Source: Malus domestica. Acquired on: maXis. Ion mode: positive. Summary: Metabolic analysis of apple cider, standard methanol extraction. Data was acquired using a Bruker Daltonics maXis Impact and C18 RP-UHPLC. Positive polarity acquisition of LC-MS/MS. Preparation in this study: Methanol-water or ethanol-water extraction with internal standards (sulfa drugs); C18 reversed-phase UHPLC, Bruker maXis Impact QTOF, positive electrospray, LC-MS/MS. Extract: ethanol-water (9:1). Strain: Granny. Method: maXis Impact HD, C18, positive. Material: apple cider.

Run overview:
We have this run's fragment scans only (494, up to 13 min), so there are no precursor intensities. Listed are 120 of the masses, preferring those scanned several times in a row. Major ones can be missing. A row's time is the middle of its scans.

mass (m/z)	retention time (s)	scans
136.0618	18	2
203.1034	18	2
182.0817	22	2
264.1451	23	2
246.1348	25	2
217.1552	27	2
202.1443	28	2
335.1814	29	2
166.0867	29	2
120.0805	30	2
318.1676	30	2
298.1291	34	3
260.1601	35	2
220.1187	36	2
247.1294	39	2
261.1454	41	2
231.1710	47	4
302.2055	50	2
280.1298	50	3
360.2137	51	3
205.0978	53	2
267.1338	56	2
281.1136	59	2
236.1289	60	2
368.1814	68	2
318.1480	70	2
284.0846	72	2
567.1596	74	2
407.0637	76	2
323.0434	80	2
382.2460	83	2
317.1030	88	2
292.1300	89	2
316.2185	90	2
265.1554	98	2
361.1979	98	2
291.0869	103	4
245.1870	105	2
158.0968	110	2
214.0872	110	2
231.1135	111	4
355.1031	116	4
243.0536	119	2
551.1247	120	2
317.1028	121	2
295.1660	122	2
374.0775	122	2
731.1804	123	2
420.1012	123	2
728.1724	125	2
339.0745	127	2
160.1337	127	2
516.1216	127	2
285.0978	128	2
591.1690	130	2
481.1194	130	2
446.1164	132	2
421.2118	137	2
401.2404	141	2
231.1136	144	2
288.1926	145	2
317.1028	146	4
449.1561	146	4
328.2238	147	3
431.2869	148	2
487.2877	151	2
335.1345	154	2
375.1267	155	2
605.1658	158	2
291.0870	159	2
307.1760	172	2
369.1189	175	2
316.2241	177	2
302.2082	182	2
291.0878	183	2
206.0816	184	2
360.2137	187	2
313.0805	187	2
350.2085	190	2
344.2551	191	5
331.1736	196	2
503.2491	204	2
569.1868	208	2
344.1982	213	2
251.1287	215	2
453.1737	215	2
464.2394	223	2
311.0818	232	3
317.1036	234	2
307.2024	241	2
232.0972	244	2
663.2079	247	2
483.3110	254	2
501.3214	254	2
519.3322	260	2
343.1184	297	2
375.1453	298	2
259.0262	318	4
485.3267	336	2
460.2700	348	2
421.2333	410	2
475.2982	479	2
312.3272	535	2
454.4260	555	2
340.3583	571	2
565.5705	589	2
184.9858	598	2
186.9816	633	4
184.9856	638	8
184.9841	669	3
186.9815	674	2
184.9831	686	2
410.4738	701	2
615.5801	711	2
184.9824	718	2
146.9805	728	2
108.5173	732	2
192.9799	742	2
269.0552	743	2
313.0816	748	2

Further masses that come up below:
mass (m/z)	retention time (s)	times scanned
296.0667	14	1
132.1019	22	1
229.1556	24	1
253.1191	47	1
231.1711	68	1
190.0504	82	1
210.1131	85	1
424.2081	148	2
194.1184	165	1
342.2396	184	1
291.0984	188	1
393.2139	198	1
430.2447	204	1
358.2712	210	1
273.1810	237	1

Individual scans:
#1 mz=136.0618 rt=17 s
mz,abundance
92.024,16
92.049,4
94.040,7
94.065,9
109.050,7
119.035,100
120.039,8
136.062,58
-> Putatively Adenine (C5H5N5, [M+H]+): Nc1ncnc2[nH]cnc12. (Organoheterocyclic compounds / Imidazopyrimidines).
Fragment ions:
- 136.062 = C5H6N5+ (precursor)
- 119.035 = C5H3N4+ loss of NH3
- 109.050 = C4H5N4+ loss of HCN
- 94.040 = C4H4N3+ loss of CH2N2
- 92.024 = C4H2N3+ loss of CH4N2

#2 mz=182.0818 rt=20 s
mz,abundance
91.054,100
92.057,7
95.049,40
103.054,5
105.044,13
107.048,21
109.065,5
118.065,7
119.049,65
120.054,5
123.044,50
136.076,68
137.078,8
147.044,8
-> Level 2: Tyrosine | C9H11NO3 | [M+H]+ | c1cc(O)ccc1CC(N)C(=O)O. Belongs to Carboxylic acids and derivatives.
Fragment ions:
- 147.044 = C9H7O2+ loss of H2O + NH3
- 136.076 = C8H10NO+ tyrosine immonium
- 123.044 = C7H7O2+ loss of C2H5NO
- 119.049 = C8H7O+ loss of CH5NO2
- 118.065 = C8H8N+ loss of CH2O2 + H2O
- 109.065 = C7H9O+ from *Cc1ccc(O)cc1
- 107.048 = C7H7O+ hydroxybenzyl
- 103.054 = C8H7+ loss of CH5NO3
- 95.049 = C6H7O+ from *c1ccc(O)cc1
- 91.054 = C7H7+ benzyl/tropylium

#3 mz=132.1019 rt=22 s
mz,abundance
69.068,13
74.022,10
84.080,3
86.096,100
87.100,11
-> Likely Isoleucine, CCC(C)C(N)C(=O)O or a close isomer (C6H13NO2, [M+H]+). Likely class: Carboxylic acids and derivatives.
Fragment ions:
- 86.096 = C5H12N+ loss of CH2O2

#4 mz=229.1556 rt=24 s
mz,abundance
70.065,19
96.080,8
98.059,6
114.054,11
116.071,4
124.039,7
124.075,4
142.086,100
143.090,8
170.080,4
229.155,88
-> Tentatively Tmap, CC(C(=O)N1CCCC1C(=O)[O-])[N+](C)(C)C (C11H21N2O3, [M]+).
Chance of each structure:
- Tmap, CC(C(=O)N1CCCC1C(=O)[O-])[N+](C)(C)C as [M]+, p=0.66
- C[N+](C)(C)CCC(=O)N1CCCC1C(=O)O as [M]+ (in silico), p=0.03
- not listed, p=0.31
Fragment ions:
- 229.155 = C11H21N2O3+ (precursor)
- 142.086 = C7H12NO2+ loss of C4H9NO
- 124.075 = C7H10NO+
- 124.039 = C6H6NO2+
- 116.071 = C5H10NO2+
- 114.054 = C5H8NO2+
- 98.059 = C5H8NO+
- 70.065 = C4H8N+

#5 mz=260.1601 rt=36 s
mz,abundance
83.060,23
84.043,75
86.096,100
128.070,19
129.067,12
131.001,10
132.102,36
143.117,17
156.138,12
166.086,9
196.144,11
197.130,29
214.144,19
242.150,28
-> Tentatively Gln-Leu, CC(C)CC(NC(=O)C(N)CCC(N)=O)C(=O)O or a related isomer (C11H21N3O4, [M+H]+). Likely class: Carboxylic acids and derivatives.
Fragment ions:
- 242.150 = C11H20N3O3+ loss of H2O
- 196.144 = C10H18N3O+ loss of CH2O2 + H2O
- 166.086 = C9H12NO2+
- 156.138 = C9H18NO+
- 143.117 = C7H15N2O+
- 132.102 = C6H14NO2+
- 129.067 = C5H9N2O2+
- 128.070 = C6H10NO2+
- 86.096 = C5H12N+
- 83.060 = C4H7N2+

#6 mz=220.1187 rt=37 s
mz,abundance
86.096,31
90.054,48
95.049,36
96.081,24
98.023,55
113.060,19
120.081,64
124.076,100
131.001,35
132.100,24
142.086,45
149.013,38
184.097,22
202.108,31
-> Tentatively pantothenic acid, CC(C)(CO)C(O)C(=O)NCCC(=O)O (C9H17NO5, [M+H]+).
Chance of each structure for C9H17NO5 [M+H]+:
- pantothenic acid, CC(C)(CO)C(O)C(=O)NCCC(=O)O, p=0.65
- 3-[(3,5-dihydroxy-3-methylpentanoyl)amino]propanoic acid, CC(O)(CCO)CC(=O)NCCC(=O)O, p=0.08
- 3-[(2,4-dihydroxy-4-methylpentanoyl)amino]propanoic acid, CC(C)(O)CC(O)C(=O)NCCC(=O)O, p=0.04
- 3-[(2,5-dihydroxy-4-methylpentanoyl)amino]propanoic acid, CC(CO)CC(O)C(=O)NCCC(=O)O, p=0.04
- not listed, p=0.19
Fragment ions:
- 202.108 = C9H16NO4+ loss of H2O
- 184.097 = C9H14NO3+ loss of 2 H2O
- 142.086 = C7H12NO2+ loss of C2H6O3
- 124.076 = C7H10NO+
- 120.081 = C8H10N+
- 113.060 = C6H9O2+
- 98.023 = C4H4NO2+
- 96.081 = C6H10N+
- 95.049 = C6H7O+
- 90.054 = C3H8NO2+
- 86.096 = C5H12N+

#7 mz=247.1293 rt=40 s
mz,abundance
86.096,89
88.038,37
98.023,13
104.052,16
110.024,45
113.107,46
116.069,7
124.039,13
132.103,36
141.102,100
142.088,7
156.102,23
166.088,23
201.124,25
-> Formula C10H18N2O5, ion [M+H]+. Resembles aspartylleucine (O=C(NC(CC(C)C)C(=O)O)C(N)CC(=O)O) but not peak for peak; possibly an isomer. (Organic acids and derivatives / Carboxylic acids and derivatives).
Fragment ions:
- 201.124 = C9H17N2O3+ loss of CH2O2
- 156.102 = C8H14NO2+ loss of C2H5NO3
- 141.102 = C7H13N2O+
- 132.103 = C6H14NO2+
- 124.039 = C6H6NO2+
- 113.107 = C6H13N2+
- 110.024 = C5H4NO2+
- 98.023 = C4H4NO2+
- 86.096 = C5H12N+

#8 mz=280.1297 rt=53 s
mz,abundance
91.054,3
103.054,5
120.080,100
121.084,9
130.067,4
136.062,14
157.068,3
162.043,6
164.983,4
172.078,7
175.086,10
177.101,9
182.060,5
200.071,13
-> Likely asparaginyl-phenylalanine, NC(=O)CC(N)C(=O)NC(Cc1ccccc1)C(=O)O or a close isomer (C13H17N3O4, [M+H]+). Likely class: Carboxylic acids and derivatives.
Chance of each structure for C13H17N3O4 [M+H]+:
- asparaginyl-phenylalanine, NC(=O)CC(N)C(=O)NC(Cc1ccccc1)C(=O)O, p=0.34
- not listed, p=0.66
Fragment ions:
- 200.071 = C12H10NO2+
- 182.060 = C12H8NO+
- 175.086 = C10H11N2O+
- 120.080 = C8H10N+
- 103.054 = C8H7+

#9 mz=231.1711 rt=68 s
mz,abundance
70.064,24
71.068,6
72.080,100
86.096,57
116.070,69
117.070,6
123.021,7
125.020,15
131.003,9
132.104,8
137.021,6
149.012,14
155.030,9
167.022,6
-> Tentatively H-Ile-Val-OH, CCC(C)C(N)C(=O)NC(C(=O)O)C(C)C or a related isomer (C11H22N2O3, [M+H]+). Likely class: Carboxylic acids and derivatives. This scan alone may not settle the call.
Chance of each structure for C11H22N2O3 [M+H]+:
- H-Ile-Val-OH, CCC(C)C(N)C(=O)NC(C(=O)O)C(C)C, p=0.10
- Leucylvaline, CC(C)CC(N)C(=O)NC(C(=O)O)C(C)C, p=0.08
- not listed, p=0.82
Fragment ions:
- 117.070 = C9H9+
- 116.070 = C5H10NO2+
- 86.096 = C5H12N+
- 72.080 = C4H10N+

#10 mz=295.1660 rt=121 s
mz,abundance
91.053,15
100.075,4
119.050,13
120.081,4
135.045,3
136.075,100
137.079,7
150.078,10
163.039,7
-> [M+H]+ of C15H22N2O4: H-Tyr-Leu-OH, CC(C)CC(NC(=O)C(N)Cc1ccc(O)cc1)C(=O)O, or an isomer much like it. Likely class: Carboxylic acids and derivatives.
Chance of each structure for C15H22N2O4 [M+H]+:
- H-Tyr-Leu-OH, CC(C)CC(NC(=O)C(N)Cc1ccc(O)cc1)C(=O)O, p=0.27
- H-Tyr-Ile-OH, CCC(C)C(NC(=O)C(N)Cc1ccc(O)cc1)C(=O)O, p=0.09
- not listed, p=0.64
Fragment ions:
- 163.039 = C9H7O3+
- 136.075 = C8H10NO+
- 119.050 = C8H7O+

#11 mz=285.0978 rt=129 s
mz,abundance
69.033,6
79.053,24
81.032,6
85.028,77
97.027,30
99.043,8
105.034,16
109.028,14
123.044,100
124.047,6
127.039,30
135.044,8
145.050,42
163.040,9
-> Likely Benzoyl-beta-D-glucoside, O=C(OC1OC(CO)C(O)C(O)C1O)c1ccccc1 or a close isomer (C13H16O7, [M+H]+). Likely class: Organooxygen compounds.
Fragment ions:
- 163.040 = C9H7O3+
- 145.050 = C6H9O4+
- 135.044 = C8H7O2+
- 127.039 = C6H7O3+
- 123.044 = C7H7O2+
- 109.028 = C6H5O2+
- 105.034 = C7H5O+
- 99.043 = C5H7O2+
- 85.028 = C4H5O2+
- 79.053 = C6H7+
- 69.033 = C4H5O+

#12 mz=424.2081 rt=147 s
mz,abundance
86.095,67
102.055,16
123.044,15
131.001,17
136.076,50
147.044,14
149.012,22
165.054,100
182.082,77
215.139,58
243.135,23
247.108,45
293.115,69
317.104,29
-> Tentatively Ile-Glu-Tyr, CCC(C)C(N)C(=O)NC(CCC(=O)O)C(=O)NC(Cc1ccc(O)cc1)C(=O)O or a related isomer (C20H29N3O7, [M+H]+).
Chance of each structure for C20H29N3O7 [M+H]+:
- Ile-Glu-Tyr, CCC(C)C(N)C(=O)NC(CCC(=O)O)C(=O)NC(Cc1ccc(O)cc1)C(=O)O, p=0.19
- Leu-Glu-Tyr, CC(C)CC(N)C(=O)NC(CCC(=O)O)C(=O)NC(Cc1ccc(O)cc1)C(=O)O, p=0.06
- not listed, p=0.75
Fragment ions:
- 293.115 = C14H17N2O5+
- 247.108 = C13H15N2O3+
- 243.135 = C11H19N2O4+
- 215.139 = C10H19N2O3+
- 182.082 = C9H12NO3+
- 165.054 = C9H9O3+
- 147.044 = C9H7O2+
- 136.076 = C8H10NO+
- 123.044 = C7H7O2+
- 102.055 = C4H8NO2+

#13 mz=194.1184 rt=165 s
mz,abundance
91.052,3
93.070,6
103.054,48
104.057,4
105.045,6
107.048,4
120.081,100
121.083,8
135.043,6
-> Tentatively Ethyl L-phenylalanate, CCOC(=O)C(N)Cc1ccccc1 (C11H15NO2, [M+H]+).
Chance of each structure for C11H15NO2 [M+H]+:
- Ethyl L-phenylalanate, CCOC(=O)C(N)Cc1ccccc1, p=0.62
- not listed, p=0.38
Fragment ions:
- 120.081 = C8H10N+ loss of C3H6O2
- 107.048 = C7H7O+ loss of C4H9NO
- 103.054 = C8H7+ loss of C3H9NO2
- 93.070 = C7H9+

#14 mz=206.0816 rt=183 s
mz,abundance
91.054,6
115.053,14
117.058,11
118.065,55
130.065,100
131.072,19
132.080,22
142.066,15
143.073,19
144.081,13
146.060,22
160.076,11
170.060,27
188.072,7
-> [M+H]+, C11H11NO3, O=C(O)C(O)Cc1c[nH]c2ccccc12, Indolelactic acid [level 2]. (Organoheterocyclic compounds / Indoles and derivatives).
Fragment ions:
- 170.060 = C11H8NO+ loss of 2 H2O
- 160.076 = C10H10NO+ loss of CH2O2
- 146.060 = C9H8NO+ loss of C2H4O2
- 144.081 = C10H10N+ loss of CH2O3
- 143.073 = C10H9N+•
- 142.066 = C10H8N+ loss of CH2O2 + H2O
- 132.080 = C9H10N+ from *Cc1c[nH]c2ccccc12
- 130.065 = C9H8N+ indolylmethyl (quinolinium)
- 118.065 = C8H8N+ from *c1c[nH]c2ccccc12
- 117.058 = C8H7N+•
- 91.054 = C7H7+

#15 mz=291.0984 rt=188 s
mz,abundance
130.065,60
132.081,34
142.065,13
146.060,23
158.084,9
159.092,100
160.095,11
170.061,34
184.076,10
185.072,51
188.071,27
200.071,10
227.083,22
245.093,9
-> Tentatively Malonyltryptophan, O=C(O)CC(=O)NC(Cc1c[nH]c2ccccc12)C(=O)O (C14H14N2O5, [M+H]+). Likely class: Carboxylic acids and derivatives.
Chance of each structure for C14H14N2O5 [M+H]+:
- Malonyltryptophan, O=C(O)CC(=O)NC(Cc1c[nH]c2ccccc12)C(=O)O, p=0.67
- not listed, p=0.33
Fragment ions:
- 245.093 = C13H13N2O3+ loss of CH2O2
- 200.071 = C12H10NO2+ loss of C2H5NO3
- 188.071 = C11H10NO2+
- 185.072 = C11H9N2O+
- 184.076 = C12H10NO+
- 170.061 = C11H8NO+
- 159.092 = C10H11N2+
- 146.060 = C9H8NO+
- 142.065 = C10H8N+
- 132.081 = C9H10N+
- 130.065 = C9H8N+

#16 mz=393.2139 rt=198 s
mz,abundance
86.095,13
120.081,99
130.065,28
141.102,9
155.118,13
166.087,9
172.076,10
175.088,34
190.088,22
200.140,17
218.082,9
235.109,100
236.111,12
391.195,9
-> Tentatively Leu-Asn-Phe, CC(C)CC(N)C(=O)NC(CC(N)=O)C(=O)NC(Cc1ccccc1)C(=O)O or a related isomer (C19H28N4O5, [M+H]+). Likely class: Polypeptides.
Fragment ions:
- 235.109 = C12H15N2O3+
- 218.082 = C12H12NO3+
- 200.140 = C9H18N3O2+
- 175.088 = C10H11N2O+
- 172.076 = C11H10NO+
- 166.087 = C9H12NO2+
- 155.118 = C8H15N2O+
- 141.102 = C7H13N2O+
- 130.065 = C9H8N+
- 120.081 = C8H10N+

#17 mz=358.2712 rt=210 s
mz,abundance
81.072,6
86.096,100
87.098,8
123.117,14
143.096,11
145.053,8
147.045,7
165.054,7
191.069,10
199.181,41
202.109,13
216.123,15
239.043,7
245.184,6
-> Tentatively Leu-Leu-Ile, CCC(C)C(NC(=O)C(CC(C)C)NC(=O)C(N)CC(C)C)C(=O)O or a related isomer (C18H35N3O4, [M+H]+).
Fragment ions:
- 216.123 = C10H18NO4+
- 199.181 = C11H23N2O+
- 165.054 = C9H9O3+
- 147.045 = C9H7O2+
- 123.117 = C9H15+
- 86.096 = C5H12N+

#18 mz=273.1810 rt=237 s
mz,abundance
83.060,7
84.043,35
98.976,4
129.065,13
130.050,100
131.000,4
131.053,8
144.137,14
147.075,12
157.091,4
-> [M+H]+ of C13H24N2O4; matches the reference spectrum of CCCCCCCC(=O)NC(CCC(N)=O)C(=O)O.
Fragment ions:
- 147.075 = C5H11N2O3+ from *NC(CCC(N)=O)C(=O)O
- 144.137 = C8H18NO+ from *NC(=O)CCCCCCC
- 130.050 = C5H8NO3+ from *C(CCC(N)=O)C(=O)O
- 129.065 = C5H9N2O2+
- 84.043 = C4H6NO+
- 83.060 = C4H7N2+

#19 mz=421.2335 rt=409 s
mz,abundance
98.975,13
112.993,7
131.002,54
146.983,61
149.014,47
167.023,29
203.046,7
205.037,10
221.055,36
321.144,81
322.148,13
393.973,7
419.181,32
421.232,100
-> [M+Na]+ of C18H39O7P: Tri(butoxyethyl)phosphate, CCCCOCCOP(=O)(OCCOCCCC)OCCOCCCC. Likely class: Organic phosphoric acids and derivatives.
Chance of each structure for C18H39O7P [M+Na]+:
- Tri(butoxyethyl)phosphate, CCCCOCCOP(=O)(OCCOCCCC)OCCOCCCC, p=0.90
- not listed, p=0.10
Fragment ions:
- 421.232 = C18H39NaO7P+ (precursor)
- 321.144 = C12H27NaO6P+
- 221.055 = C6H15NaO5P+
- 146.983 = C2H5NaO4P+

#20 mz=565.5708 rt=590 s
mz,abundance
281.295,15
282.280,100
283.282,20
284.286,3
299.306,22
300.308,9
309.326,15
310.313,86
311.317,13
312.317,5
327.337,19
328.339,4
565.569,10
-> Likely N-[2-(hexadecanoylamino)ethyl]octadecanamide, CCCCCCCCCCCCCCCCCC(=O)NCCNC(=O)CCCCCCCCCCCCCCC or a close isomer (C36H72N2O2, [M+H]+). Likely class: Fatty Acyls.
Fragment ions:
- 565.569 = C36H73N2O2+ (precursor)
- 327.337 = C20H43N2O+
- 309.326 = C20H41N2+
- 299.306 = C18H39N2O+
- 282.280 = C18H36NO+
- 281.295 = C18H37N2+

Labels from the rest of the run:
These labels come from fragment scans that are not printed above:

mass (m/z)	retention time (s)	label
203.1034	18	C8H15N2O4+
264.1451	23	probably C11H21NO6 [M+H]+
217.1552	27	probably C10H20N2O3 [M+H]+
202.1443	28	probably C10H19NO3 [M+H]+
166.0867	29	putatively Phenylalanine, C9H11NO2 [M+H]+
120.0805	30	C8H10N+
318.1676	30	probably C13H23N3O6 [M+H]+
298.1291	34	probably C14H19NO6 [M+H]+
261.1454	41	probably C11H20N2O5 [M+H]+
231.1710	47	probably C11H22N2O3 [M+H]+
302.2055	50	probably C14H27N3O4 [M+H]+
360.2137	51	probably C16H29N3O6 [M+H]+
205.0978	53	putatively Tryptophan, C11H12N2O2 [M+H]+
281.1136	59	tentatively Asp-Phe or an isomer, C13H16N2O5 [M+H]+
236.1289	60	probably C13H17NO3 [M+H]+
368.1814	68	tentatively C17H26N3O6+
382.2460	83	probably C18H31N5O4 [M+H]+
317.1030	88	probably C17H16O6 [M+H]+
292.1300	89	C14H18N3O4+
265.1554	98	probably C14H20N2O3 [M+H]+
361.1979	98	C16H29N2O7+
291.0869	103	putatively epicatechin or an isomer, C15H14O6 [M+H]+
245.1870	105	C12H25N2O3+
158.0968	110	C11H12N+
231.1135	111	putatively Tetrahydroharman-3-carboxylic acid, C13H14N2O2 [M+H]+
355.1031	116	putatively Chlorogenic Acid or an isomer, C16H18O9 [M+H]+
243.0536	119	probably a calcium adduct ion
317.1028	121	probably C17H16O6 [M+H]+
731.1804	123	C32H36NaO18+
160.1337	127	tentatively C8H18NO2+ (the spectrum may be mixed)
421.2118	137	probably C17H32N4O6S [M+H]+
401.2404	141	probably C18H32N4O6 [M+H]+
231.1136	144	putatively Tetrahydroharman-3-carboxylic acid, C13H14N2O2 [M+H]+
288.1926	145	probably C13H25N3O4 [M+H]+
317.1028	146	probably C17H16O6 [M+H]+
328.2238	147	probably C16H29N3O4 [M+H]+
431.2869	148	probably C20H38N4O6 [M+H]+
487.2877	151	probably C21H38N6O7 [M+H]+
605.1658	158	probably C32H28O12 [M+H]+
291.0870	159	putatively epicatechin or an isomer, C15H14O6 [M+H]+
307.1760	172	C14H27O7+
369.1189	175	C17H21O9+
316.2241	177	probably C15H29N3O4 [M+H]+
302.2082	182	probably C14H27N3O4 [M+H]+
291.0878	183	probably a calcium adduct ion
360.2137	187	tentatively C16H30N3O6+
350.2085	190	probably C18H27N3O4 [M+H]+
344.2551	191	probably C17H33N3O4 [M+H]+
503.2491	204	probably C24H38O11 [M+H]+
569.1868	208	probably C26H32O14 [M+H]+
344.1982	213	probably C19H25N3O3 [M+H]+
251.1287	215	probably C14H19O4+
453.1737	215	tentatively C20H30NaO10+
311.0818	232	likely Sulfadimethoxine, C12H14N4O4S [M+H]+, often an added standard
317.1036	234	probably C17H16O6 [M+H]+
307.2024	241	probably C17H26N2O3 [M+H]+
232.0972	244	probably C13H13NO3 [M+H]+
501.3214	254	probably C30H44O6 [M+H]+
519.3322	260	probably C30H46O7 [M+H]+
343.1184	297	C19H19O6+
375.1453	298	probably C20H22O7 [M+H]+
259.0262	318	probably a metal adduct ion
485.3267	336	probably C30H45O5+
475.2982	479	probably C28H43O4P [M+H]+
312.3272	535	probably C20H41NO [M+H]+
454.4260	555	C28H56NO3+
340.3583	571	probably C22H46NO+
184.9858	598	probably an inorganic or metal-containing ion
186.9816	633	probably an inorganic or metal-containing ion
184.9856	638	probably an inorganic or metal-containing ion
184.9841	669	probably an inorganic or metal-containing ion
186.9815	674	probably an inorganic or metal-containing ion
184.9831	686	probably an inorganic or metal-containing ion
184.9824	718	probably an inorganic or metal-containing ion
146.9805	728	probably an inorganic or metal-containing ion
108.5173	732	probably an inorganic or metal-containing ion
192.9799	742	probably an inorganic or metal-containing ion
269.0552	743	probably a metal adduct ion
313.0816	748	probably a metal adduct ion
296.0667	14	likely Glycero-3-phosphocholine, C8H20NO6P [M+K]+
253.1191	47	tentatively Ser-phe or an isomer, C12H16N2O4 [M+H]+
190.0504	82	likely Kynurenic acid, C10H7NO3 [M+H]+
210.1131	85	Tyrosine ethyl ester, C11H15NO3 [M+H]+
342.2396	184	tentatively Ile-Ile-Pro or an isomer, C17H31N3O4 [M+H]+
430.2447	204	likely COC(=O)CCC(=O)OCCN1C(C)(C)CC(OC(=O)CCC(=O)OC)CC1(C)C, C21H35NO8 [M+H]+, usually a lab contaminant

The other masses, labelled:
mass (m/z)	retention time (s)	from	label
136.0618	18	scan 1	putatively Adenine, C5H5N5 [M+H]+
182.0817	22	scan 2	putatively Tyrosine, C9H11NO3 [M+H]+
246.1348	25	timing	probably [M+H-H2O]+ of the molecule that gives 264.1451 (C11H21NO6)
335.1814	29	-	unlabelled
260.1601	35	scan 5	tentatively Gln-Leu or an isomer, C11H21N3O4 [M+H]+
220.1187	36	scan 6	tentatively pantothenic acid, C9H17NO5 [M+H]+
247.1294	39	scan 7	tentatively aspartylleucine or an isomer, C10H18N2O5 [M+H]+
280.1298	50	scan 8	likely asparaginyl-phenylalanine or an isomer, C13H17N3O4 [M+H]+
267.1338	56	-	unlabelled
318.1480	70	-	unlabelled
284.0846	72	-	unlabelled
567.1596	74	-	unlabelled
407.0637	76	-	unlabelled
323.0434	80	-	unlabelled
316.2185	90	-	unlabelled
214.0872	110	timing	probably [M+H-NH3]+ of the molecule that gives 231.1135 (putatively Tetrahydroharman-3-carboxylic acid)
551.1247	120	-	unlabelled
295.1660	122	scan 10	H-Tyr-Leu-OH or an isomer, C15H22N2O4 [M+H]+
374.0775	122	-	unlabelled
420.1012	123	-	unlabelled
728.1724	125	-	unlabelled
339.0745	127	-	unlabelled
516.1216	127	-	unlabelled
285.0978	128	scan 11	likely Benzoyl-beta-D-glucoside or an isomer, C13H16O7 [M+H]+
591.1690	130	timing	probably [2M+Na]+ of the molecule that gives 285.0978 (likely Benzoyl-beta-D-glucoside or an isomer)
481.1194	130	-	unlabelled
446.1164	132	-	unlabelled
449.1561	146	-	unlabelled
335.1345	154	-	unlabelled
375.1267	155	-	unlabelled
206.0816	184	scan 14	putatively Indolelactic acid, C11H11NO3 [M+H]+
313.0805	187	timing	probably [M+Na]+ of the molecule that gives 291.0984 (tentatively Malonyltryptophan)
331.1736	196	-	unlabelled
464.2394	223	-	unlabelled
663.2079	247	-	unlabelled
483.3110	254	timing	probably [M+H-H2O]+ of the molecule that gives 501.3214 (C30H44O6)
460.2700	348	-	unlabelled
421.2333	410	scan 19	Tri(butoxyethyl)phosphate, C18H39O7P [M+Na]+, usually a lab contaminant
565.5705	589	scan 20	likely N-[2-(hexadecanoylamino)ethyl]octadecanamide or an isomer, C36H72N2O2 [M+H]+, usually a lab contaminant
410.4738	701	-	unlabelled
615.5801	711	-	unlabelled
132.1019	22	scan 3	likely Isoleucine or an isomer, C6H13NO2 [M+H]+
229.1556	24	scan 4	tentatively Tmap, C11H21N2O3 [M]+
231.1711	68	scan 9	tentatively H-Ile-Val-OH or an isomer, C11H22N2O3 [M+H]+
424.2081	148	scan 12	tentatively Ile-Glu-Tyr or an isomer, C20H29N3O7 [M+H]+
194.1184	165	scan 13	tentatively Ethyl L-phenylalanate, C11H15NO2 [M+H]+
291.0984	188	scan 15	tentatively Malonyltryptophan, C14H14N2O5 [M+H]+
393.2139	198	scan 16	tentatively Leu-Asn-Phe or an isomer, C19H28N4O5 [M+H]+
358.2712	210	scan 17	tentatively Leu-Leu-Ile or an isomer, C18H35N3O4 [M+H]+
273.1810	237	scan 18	putatively CCCCCCCC(=O)NC(CCC(N)=O)C(=O)O, C13H24N2O4 [M+H]+

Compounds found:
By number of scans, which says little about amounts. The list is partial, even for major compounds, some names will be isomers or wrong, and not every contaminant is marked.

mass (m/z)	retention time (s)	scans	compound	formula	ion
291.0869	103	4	putatively epicatechin or an isomer	C15H14O6	[M+H]+
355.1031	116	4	putatively Chlorogenic Acid or an isomer	C16H18O9	[M+H]+
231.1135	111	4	putatively Tetrahydroharman-3-carboxylic acid	C13H14N2O2	[M+H]+
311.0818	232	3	likely Sulfadimethoxine, often an added standard	C12H14N4O4S	[M+H]+
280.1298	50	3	likely asparaginyl-phenylalanine or an isomer	C13H17N3O4	[M+H]+
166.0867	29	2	putatively Phenylalanine	C9H11NO2	[M+H]+
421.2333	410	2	Tri(butoxyethyl)phosphate, usually a lab contaminant	C18H39O7P	[M+Na]+
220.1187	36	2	tentatively pantothenic acid	C9H17NO5	[M+H]+
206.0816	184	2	putatively Indolelactic acid	C11H11NO3	[M+H]+
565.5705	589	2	likely N-[2-(hexadecanoylamino)ethyl]octadecanamide or an isomer, usually a lab contaminant	C36H72N2O2	[M+H]+
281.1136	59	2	tentatively Asp-Phe or an isomer	C13H16N2O5	[M+H]+
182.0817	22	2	putatively Tyrosine	C9H11NO3	[M+H]+
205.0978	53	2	putatively Tryptophan	C11H12N2O2	[M+H]+
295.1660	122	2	H-Tyr-Leu-OH or an isomer	C15H22N2O4	[M+H]+
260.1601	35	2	tentatively Gln-Leu or an isomer	C11H21N3O4	[M+H]+
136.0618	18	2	putatively Adenine	C5H5N5	[M+H]+
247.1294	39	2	tentatively aspartylleucine or an isomer	C10H18N2O5	[M+H]+
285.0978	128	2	likely Benzoyl-beta-D-glucoside or an isomer	C13H16O7	[M+H]+
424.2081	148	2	tentatively Ile-Glu-Tyr or an isomer	C20H29N3O7	[M+H]+
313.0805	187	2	tentatively Malonyltryptophan	C14H14N2O5	probably [M+Na]+
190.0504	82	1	likely Kynurenic acid	C10H7NO3	[M+H]+
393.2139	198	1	tentatively Leu-Asn-Phe or an isomer	C19H28N4O5	[M+H]+
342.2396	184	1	tentatively Ile-Ile-Pro or an isomer	C17H31N3O4	[M+H]+
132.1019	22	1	likely Isoleucine or an isomer	C6H13NO2	[M+H]+
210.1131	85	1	Tyrosine ethyl ester	C11H15NO3	[M+H]+
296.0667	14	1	likely Glycero-3-phosphocholine	C8H20NO6P	[M+K]+
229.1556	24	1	tentatively Tmap	C11H21N2O3	[M]+
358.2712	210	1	tentatively Leu-Leu-Ile or an isomer	C18H35N3O4	[M+H]+
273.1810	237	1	putatively CCCCCCCC(=O)NC(CCC(N)=O)C(=O)O	C13H24N2O4	[M+H]+
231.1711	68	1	tentatively H-Ile-Val-OH or an isomer	C11H22N2O3	[M+H]+
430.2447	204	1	likely COC(=O)CCC(=O)OCCN1C(C)(C)CC(OC(=O)CCC(=O)OC)CC1(C)C, usually a lab contaminant	C21H35NO8	[M+H]+
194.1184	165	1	tentatively Ethyl L-phenylalanate	C11H15NO2	[M+H]+
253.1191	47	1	tentatively Ser-phe or an isomer	C12H16N2O4	[M+H]+